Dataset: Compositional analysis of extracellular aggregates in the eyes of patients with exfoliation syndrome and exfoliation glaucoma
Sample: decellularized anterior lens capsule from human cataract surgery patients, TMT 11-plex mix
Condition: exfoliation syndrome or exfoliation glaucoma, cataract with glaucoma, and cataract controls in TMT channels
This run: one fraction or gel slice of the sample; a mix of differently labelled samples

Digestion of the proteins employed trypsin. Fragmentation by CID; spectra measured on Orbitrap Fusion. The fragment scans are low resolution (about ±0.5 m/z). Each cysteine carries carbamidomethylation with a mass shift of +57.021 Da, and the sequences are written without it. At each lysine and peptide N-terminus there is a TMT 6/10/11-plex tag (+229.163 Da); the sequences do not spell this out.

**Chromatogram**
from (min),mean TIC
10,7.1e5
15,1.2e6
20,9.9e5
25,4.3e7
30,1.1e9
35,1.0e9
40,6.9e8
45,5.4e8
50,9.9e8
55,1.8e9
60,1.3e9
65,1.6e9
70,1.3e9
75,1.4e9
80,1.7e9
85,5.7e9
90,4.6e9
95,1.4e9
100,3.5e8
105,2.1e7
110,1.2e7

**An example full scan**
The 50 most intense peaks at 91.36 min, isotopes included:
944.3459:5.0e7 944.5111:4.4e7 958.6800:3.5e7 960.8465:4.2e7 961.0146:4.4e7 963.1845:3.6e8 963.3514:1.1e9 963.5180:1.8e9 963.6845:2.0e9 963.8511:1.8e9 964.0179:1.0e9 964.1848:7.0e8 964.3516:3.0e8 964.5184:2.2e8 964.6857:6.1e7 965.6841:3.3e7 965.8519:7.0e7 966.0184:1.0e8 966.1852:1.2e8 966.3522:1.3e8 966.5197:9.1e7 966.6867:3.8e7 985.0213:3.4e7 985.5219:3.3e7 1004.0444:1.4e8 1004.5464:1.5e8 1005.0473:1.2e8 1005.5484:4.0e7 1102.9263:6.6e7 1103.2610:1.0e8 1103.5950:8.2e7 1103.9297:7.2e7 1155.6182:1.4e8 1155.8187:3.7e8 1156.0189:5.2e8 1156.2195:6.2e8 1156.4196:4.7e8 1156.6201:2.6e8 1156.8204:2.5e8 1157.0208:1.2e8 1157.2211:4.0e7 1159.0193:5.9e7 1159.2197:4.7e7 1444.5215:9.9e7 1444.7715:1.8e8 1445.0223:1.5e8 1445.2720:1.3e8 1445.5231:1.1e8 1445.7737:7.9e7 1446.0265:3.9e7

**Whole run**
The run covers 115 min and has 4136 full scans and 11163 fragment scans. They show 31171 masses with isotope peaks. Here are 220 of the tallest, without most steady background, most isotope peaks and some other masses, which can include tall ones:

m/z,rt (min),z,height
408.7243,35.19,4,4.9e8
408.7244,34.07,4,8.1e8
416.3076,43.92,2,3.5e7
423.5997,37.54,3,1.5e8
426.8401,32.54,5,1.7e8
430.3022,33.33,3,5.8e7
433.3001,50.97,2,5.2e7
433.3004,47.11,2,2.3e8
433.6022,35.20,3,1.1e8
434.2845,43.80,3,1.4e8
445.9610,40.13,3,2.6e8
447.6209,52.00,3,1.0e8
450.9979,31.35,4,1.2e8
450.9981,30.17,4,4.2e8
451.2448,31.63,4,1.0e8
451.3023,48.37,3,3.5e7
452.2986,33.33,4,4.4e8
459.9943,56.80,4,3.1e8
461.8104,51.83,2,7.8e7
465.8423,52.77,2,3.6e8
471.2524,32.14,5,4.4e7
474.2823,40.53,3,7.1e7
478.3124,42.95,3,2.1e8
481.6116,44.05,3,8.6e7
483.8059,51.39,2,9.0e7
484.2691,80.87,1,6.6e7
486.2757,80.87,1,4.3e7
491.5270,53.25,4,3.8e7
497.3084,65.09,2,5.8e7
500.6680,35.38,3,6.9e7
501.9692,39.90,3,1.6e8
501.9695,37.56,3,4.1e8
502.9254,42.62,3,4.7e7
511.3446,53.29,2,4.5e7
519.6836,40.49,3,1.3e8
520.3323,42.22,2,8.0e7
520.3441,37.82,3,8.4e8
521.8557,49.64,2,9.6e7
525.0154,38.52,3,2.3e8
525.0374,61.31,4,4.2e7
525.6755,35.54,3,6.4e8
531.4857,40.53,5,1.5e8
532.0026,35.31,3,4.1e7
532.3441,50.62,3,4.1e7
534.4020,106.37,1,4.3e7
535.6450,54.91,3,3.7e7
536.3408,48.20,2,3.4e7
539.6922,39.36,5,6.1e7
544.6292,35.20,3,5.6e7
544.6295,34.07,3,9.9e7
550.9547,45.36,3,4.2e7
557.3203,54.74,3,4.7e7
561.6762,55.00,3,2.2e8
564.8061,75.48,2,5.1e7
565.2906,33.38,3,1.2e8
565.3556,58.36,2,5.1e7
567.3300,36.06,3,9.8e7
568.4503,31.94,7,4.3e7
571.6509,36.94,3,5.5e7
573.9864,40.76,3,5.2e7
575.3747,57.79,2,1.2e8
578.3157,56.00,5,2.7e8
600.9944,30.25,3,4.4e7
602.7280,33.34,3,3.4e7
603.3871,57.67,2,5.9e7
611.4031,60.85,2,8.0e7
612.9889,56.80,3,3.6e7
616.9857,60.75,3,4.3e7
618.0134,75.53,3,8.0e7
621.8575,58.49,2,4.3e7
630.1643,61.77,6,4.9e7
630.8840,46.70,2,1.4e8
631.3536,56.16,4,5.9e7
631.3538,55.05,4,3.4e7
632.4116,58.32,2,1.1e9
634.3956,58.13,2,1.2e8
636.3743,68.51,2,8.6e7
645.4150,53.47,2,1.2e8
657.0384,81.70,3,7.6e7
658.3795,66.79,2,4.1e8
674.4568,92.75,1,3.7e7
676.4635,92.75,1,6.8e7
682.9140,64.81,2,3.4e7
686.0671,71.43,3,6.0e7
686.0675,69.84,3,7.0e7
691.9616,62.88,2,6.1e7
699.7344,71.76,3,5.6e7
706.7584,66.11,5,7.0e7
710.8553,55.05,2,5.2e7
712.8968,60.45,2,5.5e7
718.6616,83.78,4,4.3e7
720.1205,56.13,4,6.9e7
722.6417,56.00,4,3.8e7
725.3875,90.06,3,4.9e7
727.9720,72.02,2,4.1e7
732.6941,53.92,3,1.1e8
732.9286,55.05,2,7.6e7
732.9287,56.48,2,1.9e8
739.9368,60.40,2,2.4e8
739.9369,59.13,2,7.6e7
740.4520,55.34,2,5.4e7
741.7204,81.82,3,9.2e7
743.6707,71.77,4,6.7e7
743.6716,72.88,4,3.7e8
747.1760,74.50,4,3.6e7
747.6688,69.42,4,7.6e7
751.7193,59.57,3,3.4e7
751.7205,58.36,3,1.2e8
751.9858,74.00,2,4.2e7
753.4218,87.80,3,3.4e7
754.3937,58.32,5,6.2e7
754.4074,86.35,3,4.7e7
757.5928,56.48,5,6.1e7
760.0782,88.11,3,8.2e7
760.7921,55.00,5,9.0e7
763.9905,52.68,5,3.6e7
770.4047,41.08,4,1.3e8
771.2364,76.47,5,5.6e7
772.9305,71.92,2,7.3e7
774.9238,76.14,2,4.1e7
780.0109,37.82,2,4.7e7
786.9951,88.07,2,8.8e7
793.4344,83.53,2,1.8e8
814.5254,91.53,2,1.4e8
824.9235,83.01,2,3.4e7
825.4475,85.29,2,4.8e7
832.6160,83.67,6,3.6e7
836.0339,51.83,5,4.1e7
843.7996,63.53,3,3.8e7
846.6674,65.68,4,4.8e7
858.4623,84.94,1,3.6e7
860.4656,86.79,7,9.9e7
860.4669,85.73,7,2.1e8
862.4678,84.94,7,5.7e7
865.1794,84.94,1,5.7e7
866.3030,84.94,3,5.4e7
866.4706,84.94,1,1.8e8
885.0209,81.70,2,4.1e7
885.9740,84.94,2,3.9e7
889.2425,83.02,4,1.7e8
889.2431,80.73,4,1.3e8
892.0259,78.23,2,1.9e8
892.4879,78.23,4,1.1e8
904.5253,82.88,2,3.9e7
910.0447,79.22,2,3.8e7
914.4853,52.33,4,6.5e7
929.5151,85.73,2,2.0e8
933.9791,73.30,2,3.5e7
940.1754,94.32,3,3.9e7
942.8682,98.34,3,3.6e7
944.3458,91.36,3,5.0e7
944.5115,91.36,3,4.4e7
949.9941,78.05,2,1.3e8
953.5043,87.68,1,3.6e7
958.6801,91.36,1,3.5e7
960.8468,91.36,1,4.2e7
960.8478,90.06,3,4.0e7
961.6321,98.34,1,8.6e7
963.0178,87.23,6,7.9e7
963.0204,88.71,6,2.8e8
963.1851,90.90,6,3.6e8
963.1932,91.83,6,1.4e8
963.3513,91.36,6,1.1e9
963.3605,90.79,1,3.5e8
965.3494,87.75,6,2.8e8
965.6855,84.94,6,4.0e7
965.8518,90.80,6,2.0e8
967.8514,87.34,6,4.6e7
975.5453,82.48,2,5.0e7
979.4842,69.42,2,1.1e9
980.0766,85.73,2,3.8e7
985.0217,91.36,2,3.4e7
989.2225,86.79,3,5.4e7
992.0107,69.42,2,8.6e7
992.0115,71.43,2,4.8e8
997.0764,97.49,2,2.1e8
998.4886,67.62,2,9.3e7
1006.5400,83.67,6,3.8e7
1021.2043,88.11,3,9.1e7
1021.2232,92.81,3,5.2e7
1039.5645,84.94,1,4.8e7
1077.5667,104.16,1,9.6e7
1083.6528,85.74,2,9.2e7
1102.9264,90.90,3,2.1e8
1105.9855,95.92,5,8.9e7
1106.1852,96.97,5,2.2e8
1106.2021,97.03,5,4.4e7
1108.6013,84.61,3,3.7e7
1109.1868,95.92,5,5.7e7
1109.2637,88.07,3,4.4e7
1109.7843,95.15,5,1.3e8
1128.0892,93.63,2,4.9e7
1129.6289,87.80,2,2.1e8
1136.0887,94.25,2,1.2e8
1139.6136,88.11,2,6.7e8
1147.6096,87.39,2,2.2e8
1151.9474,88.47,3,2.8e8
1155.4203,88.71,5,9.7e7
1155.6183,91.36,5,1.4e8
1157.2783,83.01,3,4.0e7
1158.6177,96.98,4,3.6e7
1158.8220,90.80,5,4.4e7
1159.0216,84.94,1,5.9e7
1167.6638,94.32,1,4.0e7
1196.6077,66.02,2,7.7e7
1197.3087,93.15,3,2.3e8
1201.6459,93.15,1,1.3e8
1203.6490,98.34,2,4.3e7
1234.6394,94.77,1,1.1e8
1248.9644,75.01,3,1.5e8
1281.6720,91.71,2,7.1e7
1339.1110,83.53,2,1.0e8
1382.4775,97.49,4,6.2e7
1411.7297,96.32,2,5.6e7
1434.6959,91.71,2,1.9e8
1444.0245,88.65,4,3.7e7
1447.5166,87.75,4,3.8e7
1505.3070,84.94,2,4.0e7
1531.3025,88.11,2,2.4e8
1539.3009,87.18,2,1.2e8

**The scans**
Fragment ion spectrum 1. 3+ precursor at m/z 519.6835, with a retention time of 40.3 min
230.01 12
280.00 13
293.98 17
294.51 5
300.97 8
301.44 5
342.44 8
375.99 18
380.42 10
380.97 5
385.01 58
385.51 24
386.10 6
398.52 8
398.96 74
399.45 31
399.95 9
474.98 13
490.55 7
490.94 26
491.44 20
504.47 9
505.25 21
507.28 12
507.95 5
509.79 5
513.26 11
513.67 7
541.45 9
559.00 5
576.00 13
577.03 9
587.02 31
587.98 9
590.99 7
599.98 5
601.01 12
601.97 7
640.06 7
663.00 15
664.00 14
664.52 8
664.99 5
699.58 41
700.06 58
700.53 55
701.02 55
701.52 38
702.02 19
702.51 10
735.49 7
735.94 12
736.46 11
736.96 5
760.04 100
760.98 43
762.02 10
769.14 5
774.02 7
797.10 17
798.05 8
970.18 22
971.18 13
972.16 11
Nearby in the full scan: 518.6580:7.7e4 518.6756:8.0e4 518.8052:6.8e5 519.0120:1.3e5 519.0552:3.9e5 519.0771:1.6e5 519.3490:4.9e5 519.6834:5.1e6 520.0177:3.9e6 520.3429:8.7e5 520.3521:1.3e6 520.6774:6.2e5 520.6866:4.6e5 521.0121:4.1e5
Call: KPIPSTVK (95%)
Marked peaks: 760.04 (y5+); 398.96 (b3++); 760.98 (y5+ isotope); 587.02 (b1+); 490.94 (b5++); 970.18 (y7+); 375.99 (y1+); 293.98 (b1++); 797.10 (b3+); 663.00 (y4+); 971.18 (y7+ isotope); 474.98 (y2+); 576.00 (y3+); 380.42 (y5++); 541.45 (b6++); 587.98 (b1+ isotope); 342.44 (b2++); 798.05 (b3+ isotope); 590.99 (b7++); 769.14 (a3+)

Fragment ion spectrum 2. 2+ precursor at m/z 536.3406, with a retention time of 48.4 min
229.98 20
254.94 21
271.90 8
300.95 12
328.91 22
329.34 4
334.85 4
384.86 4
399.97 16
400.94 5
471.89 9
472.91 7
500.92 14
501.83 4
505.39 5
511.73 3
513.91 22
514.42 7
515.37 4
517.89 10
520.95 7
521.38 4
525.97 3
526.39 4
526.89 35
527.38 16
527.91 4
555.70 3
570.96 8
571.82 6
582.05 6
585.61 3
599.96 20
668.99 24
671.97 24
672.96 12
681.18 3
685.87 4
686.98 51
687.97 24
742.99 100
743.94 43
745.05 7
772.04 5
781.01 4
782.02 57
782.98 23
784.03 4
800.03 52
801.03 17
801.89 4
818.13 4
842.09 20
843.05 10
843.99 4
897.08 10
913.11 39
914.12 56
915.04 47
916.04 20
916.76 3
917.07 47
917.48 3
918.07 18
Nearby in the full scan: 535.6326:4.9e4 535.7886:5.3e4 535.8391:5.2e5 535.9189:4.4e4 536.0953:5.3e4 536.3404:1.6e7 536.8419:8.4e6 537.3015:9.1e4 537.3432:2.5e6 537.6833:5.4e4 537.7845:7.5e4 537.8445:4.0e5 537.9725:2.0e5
Call: VATVSLPR (98%)
Marked peaks: 742.99 (y7+); 782.02 (b6-H2O+); 800.03 (b6+); 686.98 (b5+); 743.94 (y7+ isotope); 526.89 (prec-H2O++); 671.97 (y6+); 668.99 (b5-H2O+); 687.97 (b5+ isotope); 782.98 (b6-H2O+ isotope); 328.91 (b1+); 599.96 (b4+); 801.03 (b6+ isotope); 399.97 (b2+); 500.92 (b3+); 300.95 (a1+); 672.96 (y6+ isotope); 897.08 (b7+); 471.89 (y4+); 570.96 (y5+); 271.90 (y2+); 582.05 (b4-H2O+); 400.94 (b2+ isotope); 384.86 (y3+); 501.83 (b3+ isotope)

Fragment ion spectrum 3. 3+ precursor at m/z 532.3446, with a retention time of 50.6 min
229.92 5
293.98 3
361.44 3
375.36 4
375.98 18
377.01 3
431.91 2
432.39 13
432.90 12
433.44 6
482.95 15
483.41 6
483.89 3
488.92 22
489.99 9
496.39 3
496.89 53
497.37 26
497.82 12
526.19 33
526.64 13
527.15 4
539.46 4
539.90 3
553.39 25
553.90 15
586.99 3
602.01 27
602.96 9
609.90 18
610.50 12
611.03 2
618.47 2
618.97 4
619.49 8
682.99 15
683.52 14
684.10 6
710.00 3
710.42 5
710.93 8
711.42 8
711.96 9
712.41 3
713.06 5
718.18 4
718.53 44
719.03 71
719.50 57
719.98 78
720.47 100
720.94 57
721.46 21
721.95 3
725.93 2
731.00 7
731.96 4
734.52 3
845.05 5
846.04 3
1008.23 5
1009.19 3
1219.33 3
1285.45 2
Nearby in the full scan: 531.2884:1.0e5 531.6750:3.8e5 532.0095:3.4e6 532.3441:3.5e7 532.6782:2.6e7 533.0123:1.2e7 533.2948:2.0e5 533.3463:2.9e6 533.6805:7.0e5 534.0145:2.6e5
Call: KYNELLK (95%)
Marked peaks: 496.89 (b4++); 526.19 (prec-H2O+++); 602.01 (y3+); 553.39 (b5++); 488.92 (y2+); 375.98 (y1+); 609.90 (b6++); 432.39 (b3++); 602.96 (y3+ isotope); 489.99 (y2+ isotope); 731.00 (y4+); 1008.23 (y6+); 845.05 (y5+); 731.96 (y4+ isotope); 377.01 (y1+ isotope); 1009.19 (y6+ isotope); 1219.33 (b6+); 293.98 (b1++); 846.04 (y5+ isotope); 586.99 (b1+)

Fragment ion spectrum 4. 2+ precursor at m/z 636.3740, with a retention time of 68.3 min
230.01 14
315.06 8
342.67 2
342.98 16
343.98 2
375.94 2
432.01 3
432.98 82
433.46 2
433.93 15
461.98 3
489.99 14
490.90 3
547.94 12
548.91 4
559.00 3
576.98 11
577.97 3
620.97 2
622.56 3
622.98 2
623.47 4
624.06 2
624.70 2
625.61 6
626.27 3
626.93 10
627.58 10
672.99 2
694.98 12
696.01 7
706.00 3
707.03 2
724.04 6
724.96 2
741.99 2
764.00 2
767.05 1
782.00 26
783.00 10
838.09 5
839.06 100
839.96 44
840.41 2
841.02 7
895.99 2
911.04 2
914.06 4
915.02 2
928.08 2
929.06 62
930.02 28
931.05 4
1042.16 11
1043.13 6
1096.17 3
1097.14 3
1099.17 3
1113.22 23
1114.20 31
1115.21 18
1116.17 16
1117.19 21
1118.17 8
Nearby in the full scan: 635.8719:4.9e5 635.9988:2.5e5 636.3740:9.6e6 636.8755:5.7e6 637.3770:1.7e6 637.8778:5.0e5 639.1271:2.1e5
Call: IFSFDGK (95%)
Marked peaks: 839.06 (b5+); 432.98 (y2+); 929.06 (y6+); 839.96 (b5+ isotope); 930.02 (y6+ isotope); 782.00 (y5+); 342.98 (b1+); 489.99 (b2+); 694.98 (y4+); 547.94 (y3+); 576.98 (b3+); 783.00 (y5+ isotope); 626.93 (prec-H2O++); 315.06 (a1+); 696.01 (y4+ isotope); 724.04 (b4+); 577.97 (b3+ isotope); 706.00 (b4-H2O+); 490.90 (b2+ isotope); 559.00 (b3-H2O+); 461.98 (a2+); 895.99 (b6+); 724.96 (b4+ isotope); 375.94 (y1+); 707.03 (b4-H2O+ isotope)

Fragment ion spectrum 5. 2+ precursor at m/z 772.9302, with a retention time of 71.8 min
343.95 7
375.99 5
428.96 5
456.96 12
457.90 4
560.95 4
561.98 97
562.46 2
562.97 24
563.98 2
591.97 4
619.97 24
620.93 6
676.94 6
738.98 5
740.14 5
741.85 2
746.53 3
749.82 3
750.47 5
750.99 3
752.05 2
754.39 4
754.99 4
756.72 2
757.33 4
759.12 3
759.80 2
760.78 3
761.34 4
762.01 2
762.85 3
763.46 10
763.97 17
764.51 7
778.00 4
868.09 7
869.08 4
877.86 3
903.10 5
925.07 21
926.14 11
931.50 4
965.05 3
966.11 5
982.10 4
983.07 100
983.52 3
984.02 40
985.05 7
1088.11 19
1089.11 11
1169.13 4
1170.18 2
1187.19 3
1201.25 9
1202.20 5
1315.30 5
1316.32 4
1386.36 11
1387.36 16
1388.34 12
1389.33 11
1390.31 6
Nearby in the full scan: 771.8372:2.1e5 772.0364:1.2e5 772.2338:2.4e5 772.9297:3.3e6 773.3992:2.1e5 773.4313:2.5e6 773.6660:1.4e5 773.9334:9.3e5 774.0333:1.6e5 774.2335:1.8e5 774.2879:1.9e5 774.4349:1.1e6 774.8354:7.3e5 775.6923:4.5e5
Call: NLYFTDWK (99%)
Marked peaks: 983.07 (b6+); 561.98 (y2+); 619.97 (b3+); 925.07 (y5+); 1088.11 (y6+); 456.96 (b2+); 1089.11 (y6+ isotope); 926.14 (y5+ isotope); 763.46 (prec-H2O++); 1201.25 (y7+); 343.95 (b1+); 868.09 (b5+); 676.94 (y3+); 620.93 (b3+ isotope); 428.96 (a2+); 966.11 (b6-NH3+); 1202.20 (y7+ isotope); 375.99 (y1+); 1169.13 (b7+); 778.00 (y4+); 869.08 (b5+ isotope); 457.90 (b2+ isotope); 965.05 (b6-H2O+); 1170.18 (b7+ isotope)

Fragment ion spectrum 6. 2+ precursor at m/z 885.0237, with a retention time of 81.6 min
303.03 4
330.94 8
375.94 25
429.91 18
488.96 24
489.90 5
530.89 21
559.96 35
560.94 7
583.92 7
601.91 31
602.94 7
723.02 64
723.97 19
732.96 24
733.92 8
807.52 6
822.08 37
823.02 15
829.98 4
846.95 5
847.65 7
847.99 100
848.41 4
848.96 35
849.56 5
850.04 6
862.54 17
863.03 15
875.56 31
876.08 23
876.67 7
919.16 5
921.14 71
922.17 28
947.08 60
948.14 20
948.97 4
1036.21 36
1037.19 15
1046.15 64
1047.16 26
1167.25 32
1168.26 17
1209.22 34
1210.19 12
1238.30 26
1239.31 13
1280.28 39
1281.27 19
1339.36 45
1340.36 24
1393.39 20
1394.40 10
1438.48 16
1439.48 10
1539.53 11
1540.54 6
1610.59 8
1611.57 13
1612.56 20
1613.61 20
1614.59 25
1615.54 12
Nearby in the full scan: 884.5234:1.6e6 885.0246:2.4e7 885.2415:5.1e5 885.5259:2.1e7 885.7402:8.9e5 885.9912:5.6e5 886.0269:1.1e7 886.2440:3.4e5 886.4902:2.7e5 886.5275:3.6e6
Call: TVTAMDVVYALK (90%)
Marked peaks: 847.99 (b6+); 921.14 (y6+); 723.02 (y4+); 1046.15 (b8+); 947.08 (b7+); 1339.36 (y10+); 1280.28 (b10+); 822.08 (y5+); 1036.21 (y7+); 559.96 (y3+); 1209.22 (b9+); 1167.25 (y8+); 601.91 (b4+); 875.56 (prec-H2O++); 922.17 (y6+ isotope); 1238.30 (y9+); 1047.16 (b8+ isotope); 375.94 (y1+); 732.96 (b5+); 488.96 (y2+); 1340.36 (y10+ isotope); 530.89 (b3+); 1393.39 (b11+); 948.14 (b7+ isotope); 1281.27 (b10+ isotope); 723.97 (y4+ isotope); 429.91 (b2+); 1168.26 (y8+ isotope); 1438.48 (y11+); 823.02 (y5+ isotope); 1037.19 (y7+ isotope); 1239.31 (y9+ isotope); 1210.19 (b9+ isotope); 1439.48 (y11+ isotope); 1394.40 (b11+ isotope); 330.94 (b1+); 733.92 (b5+ isotope); 602.94 (b4+ isotope); 560.94 (y3+ isotope); 919.16 (a7+); 489.90 (y2+ isotope); 829.98 (b6-H2O+)

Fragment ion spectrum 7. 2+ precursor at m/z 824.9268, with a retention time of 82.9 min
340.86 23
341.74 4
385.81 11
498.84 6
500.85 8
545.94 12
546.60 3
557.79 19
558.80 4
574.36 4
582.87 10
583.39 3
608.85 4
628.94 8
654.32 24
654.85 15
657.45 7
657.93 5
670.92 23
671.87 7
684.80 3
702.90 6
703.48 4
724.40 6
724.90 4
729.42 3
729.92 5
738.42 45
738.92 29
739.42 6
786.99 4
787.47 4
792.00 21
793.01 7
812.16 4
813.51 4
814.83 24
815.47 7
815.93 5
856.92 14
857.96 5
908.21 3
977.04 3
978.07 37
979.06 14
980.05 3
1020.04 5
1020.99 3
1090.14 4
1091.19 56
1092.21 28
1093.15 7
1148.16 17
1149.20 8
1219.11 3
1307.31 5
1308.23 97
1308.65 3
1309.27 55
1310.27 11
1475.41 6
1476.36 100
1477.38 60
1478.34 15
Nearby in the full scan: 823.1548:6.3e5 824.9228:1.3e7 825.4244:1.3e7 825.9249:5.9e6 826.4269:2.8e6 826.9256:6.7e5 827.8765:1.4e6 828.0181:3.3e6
Call: SIAQYWLGCPAPG (99%)
Marked peaks: 1476.36 (b11+); 1308.23 (b9+); 1477.38 (b11+ isotope); 1091.19 (b7+); 978.07 (b6+); 1092.21 (b7+ isotope); 670.92 (y7+); 340.86 (y4+); 792.00 (b5+); 557.79 (y6+); 1148.16 (y10+); 979.06 (b6+ isotope); 856.92 (y8+); 628.94 (b4+); 1149.20 (y10+ isotope); 500.85 (y5+ or b3+); 671.87 (y7+ isotope); 793.01 (b5+ isotope); 815.47 (prec-H2O++); 1020.04 (y9+); 857.96 (y8+ isotope); 558.80 (y6+ isotope); 1020.99 (y9+ isotope); 1219.11 (y11+)

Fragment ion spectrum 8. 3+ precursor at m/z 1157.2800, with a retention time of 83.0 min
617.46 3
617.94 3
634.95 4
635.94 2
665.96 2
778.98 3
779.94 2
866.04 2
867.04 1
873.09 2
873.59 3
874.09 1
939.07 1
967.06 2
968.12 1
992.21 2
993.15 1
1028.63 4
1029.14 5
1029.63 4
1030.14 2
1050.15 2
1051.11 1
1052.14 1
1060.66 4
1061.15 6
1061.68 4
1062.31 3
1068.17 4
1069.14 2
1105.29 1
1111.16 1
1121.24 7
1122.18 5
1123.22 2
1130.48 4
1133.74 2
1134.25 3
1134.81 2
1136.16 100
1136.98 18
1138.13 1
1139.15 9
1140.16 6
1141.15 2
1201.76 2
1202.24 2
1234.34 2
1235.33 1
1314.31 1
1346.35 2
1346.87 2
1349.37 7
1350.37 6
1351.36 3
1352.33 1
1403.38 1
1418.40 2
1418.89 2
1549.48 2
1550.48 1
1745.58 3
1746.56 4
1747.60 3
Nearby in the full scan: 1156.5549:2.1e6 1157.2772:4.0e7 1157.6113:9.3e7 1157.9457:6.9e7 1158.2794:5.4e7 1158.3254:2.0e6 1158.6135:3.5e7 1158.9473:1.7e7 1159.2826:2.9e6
Call: SYWLSTTAPLPM[+15.9949]MPVAEDEIKPYISR (80%) / SYWLSTTAPLPMM[+15.9949]PVAEDEIKPYISR (20%)
Marked peaks, taking the likeliest candidate: 1139.15 (b8+); 1121.24 (b8-H2O+); 1140.16 (b8+ isotope); 1122.18 (b8-H2O+ isotope); 634.95 (y5+); 1746.56 (y13+ isotope); 1068.17 (b7+); 778.98 (b4+); 1745.58 (y13+); 617.46 (y8++); 617.94 (y5-NH3+); 665.96 (b3+); 1069.14 (b7+ isotope); 1050.15 (b7-H2O+); 866.04 (b5+); 635.94 (y5+ isotope); 779.94 (b4+ isotope); 1051.11 (b7-H2O+ isotope); 867.04 (b5+ isotope)

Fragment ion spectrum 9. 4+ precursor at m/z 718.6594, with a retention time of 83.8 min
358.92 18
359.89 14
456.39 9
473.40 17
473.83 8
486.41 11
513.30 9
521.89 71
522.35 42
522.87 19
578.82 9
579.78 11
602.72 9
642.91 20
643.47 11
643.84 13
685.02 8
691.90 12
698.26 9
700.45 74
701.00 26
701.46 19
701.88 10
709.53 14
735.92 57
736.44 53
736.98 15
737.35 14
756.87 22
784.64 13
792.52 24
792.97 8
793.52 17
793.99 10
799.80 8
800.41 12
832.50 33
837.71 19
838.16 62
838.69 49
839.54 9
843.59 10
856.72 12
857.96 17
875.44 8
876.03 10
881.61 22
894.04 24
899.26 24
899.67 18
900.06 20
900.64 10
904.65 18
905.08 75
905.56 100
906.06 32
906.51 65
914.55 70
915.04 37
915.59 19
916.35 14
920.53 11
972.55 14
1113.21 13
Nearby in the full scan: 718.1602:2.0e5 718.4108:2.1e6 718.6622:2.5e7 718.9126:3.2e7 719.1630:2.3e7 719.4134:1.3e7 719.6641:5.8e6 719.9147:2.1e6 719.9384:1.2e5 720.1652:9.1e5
Call: NKLNDLEDALQQAKEDLAR (99%)
Marked peaks: 736.44 (y11++ or b9++); 838.69 (b16+++); 522.35 (b5++); 915.04 (y14++); 701.00 (y10++ or b8++); 972.55 (y15++); 643.47 (b7++); 793.99 (y12++); 578.82 (b6++); 792.97 (b10++)

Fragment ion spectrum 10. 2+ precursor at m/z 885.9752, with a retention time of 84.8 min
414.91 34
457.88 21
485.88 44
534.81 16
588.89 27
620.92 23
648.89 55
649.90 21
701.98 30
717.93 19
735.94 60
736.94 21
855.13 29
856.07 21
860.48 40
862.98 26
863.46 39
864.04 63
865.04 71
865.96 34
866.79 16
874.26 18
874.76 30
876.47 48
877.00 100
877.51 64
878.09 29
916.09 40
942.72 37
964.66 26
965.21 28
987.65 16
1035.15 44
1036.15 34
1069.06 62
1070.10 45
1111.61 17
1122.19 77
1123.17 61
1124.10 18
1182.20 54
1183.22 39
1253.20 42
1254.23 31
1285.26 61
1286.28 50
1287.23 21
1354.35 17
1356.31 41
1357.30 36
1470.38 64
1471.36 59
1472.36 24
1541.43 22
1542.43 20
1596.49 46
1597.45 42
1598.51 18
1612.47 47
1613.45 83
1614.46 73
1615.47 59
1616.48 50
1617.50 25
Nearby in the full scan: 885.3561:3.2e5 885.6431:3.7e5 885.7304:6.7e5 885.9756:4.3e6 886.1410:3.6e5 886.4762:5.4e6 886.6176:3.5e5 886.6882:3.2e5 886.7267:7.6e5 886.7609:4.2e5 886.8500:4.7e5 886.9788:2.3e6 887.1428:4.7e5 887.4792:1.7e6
Call: ANAYSFWLATIER (99%)
Marked peaks: 1122.19 (y9+); 865.04 (b6-H2O+); 1470.38 (y12+); 1069.06 (b7+); 1285.26 (y10+); 1123.17 (y9+ isotope); 735.94 (b5+); 1471.36 (y12+ isotope); 648.89 (b4+); 1182.20 (b8+); 1286.28 (y10+ isotope); 876.47 (prec-H2O++); 1596.49 (b12+); 1070.10 (b7+ isotope); 1035.15 (y8+); 485.88 (b3+); 1597.45 (b12+ isotope); 1253.20 (b9+); 1356.31 (y11+); 1183.22 (b8+ isotope); 1357.30 (y11+ isotope); 414.91 (b2+); 865.96 (b6-H2O+ isotope); 1036.15 (y8+ isotope); 1254.23 (b9+ isotope); 701.98 (y6+); 855.13 (a6+); 588.89 (y5+); 620.92 (a4+); 457.88 (a3+); 736.94 (b5+ isotope); 649.90 (b4+ isotope); 717.93 (b5-H2O+); 1354.35 (b10+)

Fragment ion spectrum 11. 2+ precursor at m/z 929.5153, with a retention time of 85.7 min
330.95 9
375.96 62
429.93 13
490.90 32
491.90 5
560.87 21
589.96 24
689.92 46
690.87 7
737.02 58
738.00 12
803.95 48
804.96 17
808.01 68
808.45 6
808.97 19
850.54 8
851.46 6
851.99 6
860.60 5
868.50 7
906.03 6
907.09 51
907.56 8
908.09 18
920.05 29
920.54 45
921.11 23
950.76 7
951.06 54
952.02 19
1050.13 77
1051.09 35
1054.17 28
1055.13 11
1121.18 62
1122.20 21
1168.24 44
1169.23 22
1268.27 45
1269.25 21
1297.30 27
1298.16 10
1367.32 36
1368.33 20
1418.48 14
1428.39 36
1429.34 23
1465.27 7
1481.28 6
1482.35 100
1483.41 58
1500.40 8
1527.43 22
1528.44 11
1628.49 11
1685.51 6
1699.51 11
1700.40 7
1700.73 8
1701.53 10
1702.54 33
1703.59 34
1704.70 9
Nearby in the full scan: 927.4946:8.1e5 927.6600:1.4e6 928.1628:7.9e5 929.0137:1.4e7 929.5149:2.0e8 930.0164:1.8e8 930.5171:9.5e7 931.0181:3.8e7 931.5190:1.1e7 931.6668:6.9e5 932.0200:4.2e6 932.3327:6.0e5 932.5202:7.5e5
Call: TVMENFVAFVDK (99%)
Marked peaks: 1482.35 (b11+); 1050.13 (b7+); 808.01 (y5+); 1121.18 (b8+); 375.96 (y1+); 737.02 (y4+); 1483.41 (b11+ isotope); 951.06 (b6+); 907.09 (y6+); 803.95 (b5+); 689.92 (b4+); 920.54 (prec-H2O++); 1268.27 (b9+); 1168.24 (y8+); 1367.32 (b10+); 1428.39 (y10+); 1051.09 (b7+ isotope); 490.90 (y2+); 1054.17 (y7+); 1297.30 (y9+); 589.96 (y3+); 1429.34 (y10+ isotope); 1169.23 (y8+ isotope); 1527.43 (y11+); 1122.20 (b8+ isotope); 560.87 (b3+); 1269.25 (b9+ isotope); 1368.33 (b10+ isotope); 952.02 (b6+ isotope); 804.96 (b5+ isotope); 429.93 (b2+); 738.00 (y4+ isotope); 1055.13 (y7+ isotope); 1528.44 (y11+ isotope); 1298.16 (y9+ isotope); 330.95 (b1+); 690.87 (b4+ isotope); 1465.27 (b11-NH3+); 491.90 (y2+ isotope)

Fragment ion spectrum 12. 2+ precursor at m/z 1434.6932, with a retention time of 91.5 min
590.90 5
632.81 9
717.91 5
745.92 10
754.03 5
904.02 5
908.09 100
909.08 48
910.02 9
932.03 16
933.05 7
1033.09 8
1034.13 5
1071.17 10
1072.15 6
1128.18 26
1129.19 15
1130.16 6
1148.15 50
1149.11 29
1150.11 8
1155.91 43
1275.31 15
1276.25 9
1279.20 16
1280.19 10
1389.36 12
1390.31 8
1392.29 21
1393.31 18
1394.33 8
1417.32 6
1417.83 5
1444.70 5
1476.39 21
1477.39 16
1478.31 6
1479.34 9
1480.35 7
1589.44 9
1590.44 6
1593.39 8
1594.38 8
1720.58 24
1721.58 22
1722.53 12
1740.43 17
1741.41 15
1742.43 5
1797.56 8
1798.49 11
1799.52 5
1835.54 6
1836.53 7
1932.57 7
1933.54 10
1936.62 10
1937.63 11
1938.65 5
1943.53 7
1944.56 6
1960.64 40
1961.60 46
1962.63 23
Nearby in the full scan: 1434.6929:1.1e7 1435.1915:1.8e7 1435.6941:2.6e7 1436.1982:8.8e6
Call: NECLWTDMLSNFGYPGYQSK (99%)
Marked peaks: 908.09 (y6+); 1148.15 (b7+); 909.08 (y6+ isotope); 1961.60 (b14+ isotope); 1960.64 (b14+); 1149.11 (b7+ isotope); 1128.18 (y8+); 1720.58 (y13+); 1721.58 (y13+ isotope); 1476.39 (y11+); 1392.29 (b9+); 1393.31 (b9+ isotope); 1740.43 (b12+); 1477.39 (y11+ isotope); 932.03 (b5+); 1279.20 (b8+); 1741.41 (b12+ isotope); 1275.31 (y9+); 1129.19 (y8+ isotope); 1389.36 (y10+); 1937.63 (y15+ isotope); 1936.62 (y15+); 1280.19 (b8+ isotope); 745.92 (b4+); 1071.17 (y7+); 1276.25 (y9+ isotope); 1479.34 (b10+); 1589.44 (y12+); 632.81 (b3+); 1593.39 (b11+); 1594.38 (b11+ isotope); 1390.31 (y10+ isotope); 1033.09 (b6+); 1797.56 (b13+); 1932.57 (a14+); 1943.53 (b14-NH3+); 933.05 (b5+ isotope); 1480.35 (b10+ isotope); 1836.53 (y14+ isotope); 1835.54 (y14+); 1590.44 (y12+ isotope); 1072.15 (y7+ isotope); 1944.56 (b14-NH3+ isotope); 590.90 (y3+); 904.02 (a5+); 717.91 (a4+); 1034.13 (b6+ isotope); 754.03 (y4+)

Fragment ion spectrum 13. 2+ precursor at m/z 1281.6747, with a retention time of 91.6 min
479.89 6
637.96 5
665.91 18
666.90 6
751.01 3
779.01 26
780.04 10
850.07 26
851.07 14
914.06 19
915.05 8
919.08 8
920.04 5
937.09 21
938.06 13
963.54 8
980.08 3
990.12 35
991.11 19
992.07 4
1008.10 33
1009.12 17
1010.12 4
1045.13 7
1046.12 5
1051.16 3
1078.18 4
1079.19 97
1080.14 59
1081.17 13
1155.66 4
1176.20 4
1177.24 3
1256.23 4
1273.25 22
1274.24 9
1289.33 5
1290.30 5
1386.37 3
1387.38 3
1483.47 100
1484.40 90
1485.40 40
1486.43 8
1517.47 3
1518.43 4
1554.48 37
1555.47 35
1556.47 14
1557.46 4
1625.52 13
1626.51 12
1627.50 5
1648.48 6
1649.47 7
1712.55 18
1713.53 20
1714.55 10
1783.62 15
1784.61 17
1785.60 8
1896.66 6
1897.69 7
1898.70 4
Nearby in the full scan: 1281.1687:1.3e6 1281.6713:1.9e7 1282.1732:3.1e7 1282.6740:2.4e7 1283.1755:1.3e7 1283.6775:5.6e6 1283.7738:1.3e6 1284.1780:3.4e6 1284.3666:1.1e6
Call: SYWLASAAPLPMMPLSEEAIR (99%)
Marked peaks: 1483.47 (y13+); 1079.19 (b8+); 1484.40 (y13+ isotope); 1080.14 (b8+ isotope); 1554.48 (y14+); 990.12 (b7-H2O+); 1555.47 (y14+ isotope); 1008.10 (b7+); 850.07 (b5+); 779.01 (b4+); 1273.25 (y11+); 937.09 (b6+); 1713.53 (y16+ isotope); 914.06 (y8+); 991.11 (b7-H2O+ isotope); 1712.55 (y16+); 665.91 (b3+); 1784.61 (y17+ isotope); 1009.12 (b7+ isotope); 1783.62 (y17+); 851.07 (b5+ isotope); 938.06 (b6+ isotope); 1625.52 (y15+); 1626.51 (y15+ isotope); 780.04 (b4+ isotope); 1274.24 (y11+ isotope); 915.05 (y8+ isotope); 919.08 (b6-H2O+); 1649.47 (b13+ isotope); 1897.69 (y18+ isotope); 1045.13 (y9+); 666.90 (b3+ isotope); 1896.66 (y18+); 479.89 (b2+); 1648.48 (b13+); 920.04 (b6-H2O+ isotope); 1289.33 (b10+); 1290.30 (b10+ isotope); 1046.12 (y9+ isotope); 637.96 (a3+); 1256.23 (y11-NH3+); 980.08 (a7+); 751.01 (a4+); 1517.47 (b12+); 1051.16 (a8+)

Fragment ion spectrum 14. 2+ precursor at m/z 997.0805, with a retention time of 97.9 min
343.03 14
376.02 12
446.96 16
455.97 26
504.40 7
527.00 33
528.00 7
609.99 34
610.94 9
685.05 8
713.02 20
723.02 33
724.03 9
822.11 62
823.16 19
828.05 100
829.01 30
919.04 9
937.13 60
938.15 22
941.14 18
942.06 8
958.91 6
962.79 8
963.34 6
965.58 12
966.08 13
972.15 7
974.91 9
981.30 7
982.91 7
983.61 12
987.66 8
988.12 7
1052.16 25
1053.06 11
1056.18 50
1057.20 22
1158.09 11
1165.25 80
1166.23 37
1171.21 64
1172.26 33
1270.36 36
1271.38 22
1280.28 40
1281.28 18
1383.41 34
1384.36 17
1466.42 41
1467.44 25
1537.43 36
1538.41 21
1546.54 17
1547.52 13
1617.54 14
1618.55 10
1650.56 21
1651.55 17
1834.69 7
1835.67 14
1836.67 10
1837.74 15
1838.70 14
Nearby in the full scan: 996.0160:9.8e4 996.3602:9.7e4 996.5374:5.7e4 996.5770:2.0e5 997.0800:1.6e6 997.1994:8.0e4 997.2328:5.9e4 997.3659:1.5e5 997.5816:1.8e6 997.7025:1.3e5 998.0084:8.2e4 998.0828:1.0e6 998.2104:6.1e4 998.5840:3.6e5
Call: LLAWDLDDVLYAK (99%)
Marked peaks: 828.05 (b5+); 1165.25 (y8+); 1171.21 (b8+); 822.11 (y5+); 937.13 (y6+); 1056.18 (b7+); 1466.42 (y10+); 1280.28 (y9+); 1166.23 (y8+ isotope); 1537.43 (y11+); 1270.36 (b9+); 609.99 (y3+); 1383.41 (b10+); 527.00 (b3+); 723.02 (y4+); 1172.26 (b8+ isotope); 829.01 (b5+ isotope); 455.97 (b2+); 1467.44 (y10+ isotope); 1052.16 (y7+); 938.15 (y6+ isotope); 1271.38 (b9+ isotope); 1057.20 (b7+ isotope); 1538.41 (y11+ isotope); 1650.56 (y12+); 713.02 (b4+); 823.16 (y5+ isotope); 941.14 (b6+); 1281.28 (y9+ isotope); 1384.36 (b10+ isotope); 1546.54 (b11+); 1651.55 (y12+ isotope); 446.96 (y2+); 1617.54 (b12+); 343.03 (b1+); 1547.52 (b11+ isotope); 376.02 (y1+); 1053.06 (y7+ isotope); 1618.55 (b12+ isotope); 724.03 (y4+ isotope); 610.94 (y3+ isotope); 685.05 (a4+); 942.06 (b6+ isotope); 987.66 (prec-H2O++); 528.00 (b3+ isotope)

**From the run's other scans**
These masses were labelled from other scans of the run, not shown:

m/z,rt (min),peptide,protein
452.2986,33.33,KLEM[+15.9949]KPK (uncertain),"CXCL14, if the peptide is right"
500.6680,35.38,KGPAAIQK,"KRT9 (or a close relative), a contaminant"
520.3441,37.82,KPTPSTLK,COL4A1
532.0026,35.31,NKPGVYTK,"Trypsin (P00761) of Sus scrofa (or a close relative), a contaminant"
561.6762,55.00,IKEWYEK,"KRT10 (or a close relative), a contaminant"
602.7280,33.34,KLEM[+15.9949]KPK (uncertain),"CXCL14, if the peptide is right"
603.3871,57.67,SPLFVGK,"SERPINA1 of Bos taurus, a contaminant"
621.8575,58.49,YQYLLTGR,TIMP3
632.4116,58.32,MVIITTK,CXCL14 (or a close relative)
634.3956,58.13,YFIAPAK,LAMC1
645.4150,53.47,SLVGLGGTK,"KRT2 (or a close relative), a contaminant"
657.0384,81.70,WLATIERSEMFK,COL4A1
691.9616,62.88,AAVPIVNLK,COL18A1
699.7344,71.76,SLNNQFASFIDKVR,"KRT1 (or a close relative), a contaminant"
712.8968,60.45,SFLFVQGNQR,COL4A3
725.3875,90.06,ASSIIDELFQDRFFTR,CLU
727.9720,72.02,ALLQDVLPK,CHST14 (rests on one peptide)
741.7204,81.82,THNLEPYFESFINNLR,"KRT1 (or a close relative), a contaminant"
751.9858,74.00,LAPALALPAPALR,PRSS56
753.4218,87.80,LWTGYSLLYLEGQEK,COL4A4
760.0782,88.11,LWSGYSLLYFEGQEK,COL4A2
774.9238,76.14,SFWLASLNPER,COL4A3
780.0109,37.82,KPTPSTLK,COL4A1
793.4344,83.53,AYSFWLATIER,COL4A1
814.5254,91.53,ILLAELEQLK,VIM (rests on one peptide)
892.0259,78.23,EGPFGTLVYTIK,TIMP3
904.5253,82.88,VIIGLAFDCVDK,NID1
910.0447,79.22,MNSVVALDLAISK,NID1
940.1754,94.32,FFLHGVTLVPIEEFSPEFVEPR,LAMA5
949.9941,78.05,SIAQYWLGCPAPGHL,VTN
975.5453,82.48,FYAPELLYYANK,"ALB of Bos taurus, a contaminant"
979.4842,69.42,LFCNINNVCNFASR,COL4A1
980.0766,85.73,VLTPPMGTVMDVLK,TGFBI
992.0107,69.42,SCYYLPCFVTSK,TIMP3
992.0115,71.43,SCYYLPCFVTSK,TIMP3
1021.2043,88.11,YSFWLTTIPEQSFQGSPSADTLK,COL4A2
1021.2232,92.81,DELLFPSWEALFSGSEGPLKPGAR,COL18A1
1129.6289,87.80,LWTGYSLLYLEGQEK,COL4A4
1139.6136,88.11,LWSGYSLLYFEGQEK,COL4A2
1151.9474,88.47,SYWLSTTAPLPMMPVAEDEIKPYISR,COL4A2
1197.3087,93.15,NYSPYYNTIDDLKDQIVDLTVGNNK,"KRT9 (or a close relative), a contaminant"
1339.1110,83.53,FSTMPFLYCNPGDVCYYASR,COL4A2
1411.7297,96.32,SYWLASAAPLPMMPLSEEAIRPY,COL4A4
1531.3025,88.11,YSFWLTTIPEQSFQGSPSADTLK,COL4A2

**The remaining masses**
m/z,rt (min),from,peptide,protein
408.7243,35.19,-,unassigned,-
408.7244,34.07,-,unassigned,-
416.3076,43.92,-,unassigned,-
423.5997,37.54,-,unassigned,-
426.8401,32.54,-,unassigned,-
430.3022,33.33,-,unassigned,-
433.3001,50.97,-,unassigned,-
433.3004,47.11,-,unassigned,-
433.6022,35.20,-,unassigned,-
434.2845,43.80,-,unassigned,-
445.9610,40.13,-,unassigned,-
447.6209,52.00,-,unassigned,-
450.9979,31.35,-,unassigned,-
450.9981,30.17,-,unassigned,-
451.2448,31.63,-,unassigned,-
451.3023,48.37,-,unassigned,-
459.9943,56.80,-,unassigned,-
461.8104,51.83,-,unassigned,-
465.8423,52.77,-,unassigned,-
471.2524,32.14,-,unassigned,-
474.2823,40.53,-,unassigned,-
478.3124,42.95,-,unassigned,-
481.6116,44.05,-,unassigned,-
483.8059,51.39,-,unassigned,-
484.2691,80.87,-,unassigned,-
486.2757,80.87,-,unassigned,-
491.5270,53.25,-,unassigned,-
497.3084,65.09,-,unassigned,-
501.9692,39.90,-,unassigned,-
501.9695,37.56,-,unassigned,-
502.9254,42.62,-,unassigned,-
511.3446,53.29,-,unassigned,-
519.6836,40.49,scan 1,KPIPSTVK,COL4A3
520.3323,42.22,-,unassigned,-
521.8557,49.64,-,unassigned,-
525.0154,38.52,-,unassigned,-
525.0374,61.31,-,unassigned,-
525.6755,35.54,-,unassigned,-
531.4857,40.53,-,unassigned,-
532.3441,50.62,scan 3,KYNELLK,CLU
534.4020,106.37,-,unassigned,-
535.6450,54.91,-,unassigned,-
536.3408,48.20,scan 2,VATVSLPR,"Trypsin (P00761) of Sus scrofa, a contaminant"
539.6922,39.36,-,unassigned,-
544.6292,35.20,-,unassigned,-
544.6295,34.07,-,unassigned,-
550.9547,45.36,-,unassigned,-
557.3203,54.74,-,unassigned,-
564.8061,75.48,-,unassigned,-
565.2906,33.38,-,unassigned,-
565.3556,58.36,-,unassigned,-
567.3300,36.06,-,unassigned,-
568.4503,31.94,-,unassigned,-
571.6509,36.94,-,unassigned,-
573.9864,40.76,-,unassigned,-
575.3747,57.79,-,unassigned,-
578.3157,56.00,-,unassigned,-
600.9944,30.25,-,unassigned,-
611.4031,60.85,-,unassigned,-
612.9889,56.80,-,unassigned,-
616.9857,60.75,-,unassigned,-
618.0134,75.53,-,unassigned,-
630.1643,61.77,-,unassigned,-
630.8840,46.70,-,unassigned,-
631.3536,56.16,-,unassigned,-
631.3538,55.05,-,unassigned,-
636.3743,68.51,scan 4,IFSFDGK,COL18A1
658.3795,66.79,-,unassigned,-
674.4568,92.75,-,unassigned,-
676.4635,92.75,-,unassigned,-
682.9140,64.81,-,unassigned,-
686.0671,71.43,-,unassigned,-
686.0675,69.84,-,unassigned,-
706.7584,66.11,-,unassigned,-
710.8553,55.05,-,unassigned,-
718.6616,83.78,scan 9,NKLNDLEDALQQAKEDLAR,"KRT1 (or a close relative), a contaminant"
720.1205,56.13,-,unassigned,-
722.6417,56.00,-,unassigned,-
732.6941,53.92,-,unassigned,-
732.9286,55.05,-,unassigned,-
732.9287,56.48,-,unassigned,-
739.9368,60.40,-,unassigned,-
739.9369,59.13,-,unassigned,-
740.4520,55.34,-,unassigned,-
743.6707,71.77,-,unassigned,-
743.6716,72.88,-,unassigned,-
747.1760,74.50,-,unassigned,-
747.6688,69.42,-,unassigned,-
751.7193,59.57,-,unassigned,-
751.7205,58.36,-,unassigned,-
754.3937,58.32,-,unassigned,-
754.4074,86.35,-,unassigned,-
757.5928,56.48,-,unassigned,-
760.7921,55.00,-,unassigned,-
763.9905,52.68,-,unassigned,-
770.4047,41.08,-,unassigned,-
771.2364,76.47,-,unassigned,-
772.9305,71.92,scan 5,NLYFTDWK,NID1
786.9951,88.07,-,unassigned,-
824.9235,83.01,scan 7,SIAQYWLGCPAPG,VTN
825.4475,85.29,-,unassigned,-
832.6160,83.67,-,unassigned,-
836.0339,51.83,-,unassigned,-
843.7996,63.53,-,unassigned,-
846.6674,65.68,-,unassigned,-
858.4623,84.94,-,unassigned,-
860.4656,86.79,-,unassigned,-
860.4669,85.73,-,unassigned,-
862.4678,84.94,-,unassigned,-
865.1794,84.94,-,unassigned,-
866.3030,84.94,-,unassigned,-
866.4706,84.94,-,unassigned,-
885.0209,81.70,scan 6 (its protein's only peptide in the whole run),TVTAMDVVYALK,H4C1 (rests on one peptide)
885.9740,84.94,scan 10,ANAYSFWLATIER,COL4A1
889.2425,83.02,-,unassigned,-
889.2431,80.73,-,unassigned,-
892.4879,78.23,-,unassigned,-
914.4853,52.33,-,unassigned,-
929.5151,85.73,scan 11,TVMENFVAFVDK,"ALB of Bos taurus, a contaminant"
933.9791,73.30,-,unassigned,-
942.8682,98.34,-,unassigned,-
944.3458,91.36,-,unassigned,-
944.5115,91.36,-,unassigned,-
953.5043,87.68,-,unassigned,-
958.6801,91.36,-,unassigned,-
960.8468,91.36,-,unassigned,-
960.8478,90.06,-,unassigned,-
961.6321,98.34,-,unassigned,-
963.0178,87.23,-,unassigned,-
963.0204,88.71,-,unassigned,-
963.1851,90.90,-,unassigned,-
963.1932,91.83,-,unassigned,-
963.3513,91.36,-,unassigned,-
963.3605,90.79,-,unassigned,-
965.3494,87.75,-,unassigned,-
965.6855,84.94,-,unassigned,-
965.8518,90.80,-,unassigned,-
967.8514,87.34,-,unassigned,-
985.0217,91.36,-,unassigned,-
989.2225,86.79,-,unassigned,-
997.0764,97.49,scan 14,LLAWDLDDVLYAK,GAL3ST3
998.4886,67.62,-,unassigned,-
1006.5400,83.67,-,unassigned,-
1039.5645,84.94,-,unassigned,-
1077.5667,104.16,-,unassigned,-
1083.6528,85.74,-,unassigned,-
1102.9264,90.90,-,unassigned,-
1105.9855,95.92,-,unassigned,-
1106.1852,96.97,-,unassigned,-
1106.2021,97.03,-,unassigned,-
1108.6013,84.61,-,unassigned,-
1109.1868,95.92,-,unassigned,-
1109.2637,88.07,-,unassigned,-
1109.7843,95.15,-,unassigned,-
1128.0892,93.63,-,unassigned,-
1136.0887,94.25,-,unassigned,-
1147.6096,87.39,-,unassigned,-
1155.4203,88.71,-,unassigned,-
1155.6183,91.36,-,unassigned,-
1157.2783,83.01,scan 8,SYWLSTTAPLPM[+15.9949]MPVAEDEIKPYISR (site uncertain),COL4A2
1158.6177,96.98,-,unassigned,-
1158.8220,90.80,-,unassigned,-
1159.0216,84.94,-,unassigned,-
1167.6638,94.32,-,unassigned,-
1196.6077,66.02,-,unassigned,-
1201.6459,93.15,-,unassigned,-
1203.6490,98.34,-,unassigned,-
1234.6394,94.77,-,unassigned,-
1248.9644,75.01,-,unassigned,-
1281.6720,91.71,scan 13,SYWLASAAPLPMMPLSEEAIR,COL4A4
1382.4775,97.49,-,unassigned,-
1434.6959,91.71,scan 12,NECLWTDMLSNFGYPGYQSK,TIMP3
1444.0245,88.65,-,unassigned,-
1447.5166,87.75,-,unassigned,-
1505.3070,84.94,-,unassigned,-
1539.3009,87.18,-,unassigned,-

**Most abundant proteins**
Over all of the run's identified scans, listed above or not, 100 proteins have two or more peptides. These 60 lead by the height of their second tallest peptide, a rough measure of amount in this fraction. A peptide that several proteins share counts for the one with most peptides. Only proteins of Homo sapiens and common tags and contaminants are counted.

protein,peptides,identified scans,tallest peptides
"Collagen alpha-1(IV) chain (COL4A1, P02462)",10,37,1.1e9 8.4e8 1.8e8
"Collagen alpha-2(IV) chain (COL4A2, P08572)",21,48,6.7e8 2.8e8 2.4e8
"Metalloproteinase inhibitor 3 (TIMP3, P35625)",10,26,4.8e8 1.9e8 1.9e8
"Laminin subunit beta-2 (LAMB2, P55268)",7,12,1.4e8 1.2e8 1.8e7
"Keratin, type II cytoskeletal 1 (KRT1, P04264), a common contaminant",16,28,2.8e8 9.2e7 5.6e7
"Collagen alpha-4(IV) chain (COL4A4, P53420)",9,16,2.1e8 7.1e7 5.6e7
"Keratin, type I cytoskeletal 9 (KRT9, P35527), a common contaminant",11,17,2.3e8 6.9e7 1.0e7
"Collagen alpha-1(XVIII) chain (COL18A1, P39060)",5,8,8.6e7 6.1e7 5.2e7
"Collagen alpha-3(IV) chain (COL4A3, Q01955)",12,20,1.3e8 5.5e7 4.1e7
"Albumin (ALB, P02769, Bos taurus), a common contaminant",7,9,2.0e8 5.0e7 1.4e7
"Clusterin (CLU, P10909)",9,18,1.5e8 4.9e7 4.1e7
"Histone H2B type 3-B (H2BC26, Q8N257) (or a close relative)",3,3,8.2e7 4.5e7 2.7e6
"Nidogen-1 (NID1, P14543)",10,21,7.3e7 4.4e7 3.9e7
"C-X-C motif chemokine 14 (CXCL14, O95715)",4,28,1.1e9 3.4e7 7.2e6
"Trypsin (P00761, Sus scrofa), a common contaminant",8,13,4.1e7 3.4e7 1.3e7
"Vitronectin (VTN, P04004)",5,8,1.3e8 3.4e7 8.7e6
"Laminin subunit alpha-5 (LAMA5, O15230)",14,25,3.9e7 3.3e7 2.8e7
"Basement membrane-specific heparan sulfate proteoglycan core protein (HSPG2, P98160)",11,13,3.2e7 2.8e7 2.4e7
"Prolargin (PRELP, P51888)",7,19,2.8e7 2.6e7 1.7e7
"Serine protease 56 (PRSS56, P0CW18)",4,4,4.2e7 2.6e7 0
"Galactose-3-O-sulfotransferase 3 (GAL3ST3, Q96A11)",4,6,2.1e8 2.4e7 5.8e5
"Keratin, type I cytoskeletal 10 (KRT10, P13645), a common contaminant",12,16,2.2e8 2.3e7 1.8e7
"Leucine-rich repeat, immunoglobulin-like domain and transmembrane domain-containing protein 1 (LRIT1, Q9P2V4)",4,7,2.4e7 2.2e7 1.2e6
"Keratin, type II cytoskeletal 2 epidermal (KRT2, P35908), a common contaminant",7,8,1.2e8 1.7e7 7.9e6
"Alpha-1-antiproteinase (SERPINA1, P34955, Bos taurus), a common contaminant",4,5,5.9e7 1.5e7 1.9e6
"Chondroadherin-like protein (CHADL, Q6NUI6)",3,6,2.6e7 1.2e7 9.4e5
"Nidogen-2 (NID2, Q14112)",4,4,2.8e7 9.5e6 3.0e6
"Laminin subunit gamma-1 (LAMC1, P11047)",6,7,1.2e8 6.4e6 5.1e6
"Cathepsin D (CTSD, P07339)",3,3,6.9e6 5.2e6 7.9e5
"Annexin A2 (ANXA2, P07355) (or a close relative)",2,2,8.3e6 4.9e6
"Protein S100-A9 (S100A9, P06702)",2,5,5.0e6 4.5e6
"Glutathione peroxidase 3 (GPX3, P22352)",3,4,1.5e7 4.5e6 8.6e5
"Lactadherin (MFGE8, Q08431)",3,3,1.4e7 4.5e6 4.4e6
"Junction plakoglobin (JUP, P14923)",5,5,6.9e6 4.4e6 4.2e6
"Laminin subunit beta-1 (LAMB1, P07942)",3,3,2.2e7 4.4e6 5.1e5
"Contactin-associated protein 1 (CNTNAP1, P78357)",2,2,9.5e6 4.3e6
"Apolipoprotein A-I (APOA1, P15497, Bos taurus), a common contaminant",2,2,1.6e7 4.2e6
"L-lactate dehydrogenase A chain (LDHA, P00338)",2,3,4.7e6 3.9e6
"Annexin A1 (ANXA1, P04083)",2,2,7.6e6 3.7e6
"Phosphoglycerate kinase 1 (PGK1, P00558)",3,3,6.5e6 3.5e6 2.7e6
"Histone H3.3 (H3-3A, P84243)",3,5,1.3e7 3.4e6 1.1e6
"Signal peptide, CUB and EGF-like domain-containing protein 3 (SCUBE3, Q8IX30)",2,2,3.8e6 3.2e6
"Peroxiredoxin-2 (PRDX2, P32119)",2,2,4.4e6 3.1e6
"Collagen alpha-5(IV) chain (COL4A5, P29400)",5,7,3.9e6 3.0e6 1.9e6
"Desmoplakin (DSP, P15924)",4,4,9.1e6 3.0e6 0
"Alpha-2-macroglobulin (A2M, Q7SIH1, Bos taurus), a common contaminant",4,4,4.2e6 3.0e6 4.6e5
"Galactocerebrosidase (GALC, P54803)",2,2,3.1e6 2.9e6
"Basal cell adhesion molecule (BCAM, P50895)",3,3,5.3e6 2.7e6 1.2e6
"Gamma-crystallin S (CRYGS, P22914)",2,3,5.8e6 2.7e6
"Retinol-binding protein 3 (RBP3, P10745)",3,3,5.1e6 2.5e6 1.0e6
"Proteoglycan 4 (PRG4, Q92954)",2,3,3.1e6 2.3e6
"Transforming growth factor-beta-induced protein ig-h3 (TGFBI, Q15582)",4,6,3.8e7 2.2e6 1.1e6
"Protein-glutamine gamma-glutamyltransferase E (TGM3, Q08188)",3,3,4.6e6 2.2e6 1.1e6
"Fructose-bisphosphate aldolase C (ALDOC, P09972) (or a close relative)",2,3,1.4e7 2.2e6
"Carboxypeptidase Z (CPZ, Q66K79)",2,2,5.0e6 2.2e6
"Keratin, type II cytoskeletal 80 (KRT80, Q6KB66), a common contaminant",3,3,2.0e6 2.0e6 9.2e5
"Papilin (PAPLN, O95428)",4,6,2.2e6 1.9e6 1.6e6
"Keratin, type I cytoskeletal 16 (KRT16, P08779), a common contaminant",3,5,1.9e6 1.9e6 1.4e6
"Keratin, type II cytoskeletal 5 (KRT5, P13647), a common contaminant",3,3,4.1e6 1.9e6 1.7e5
"Keratin, type I cytoskeletal 14 (KRT14, P02533), a common contaminant",2,3,1.2e7 1.9e6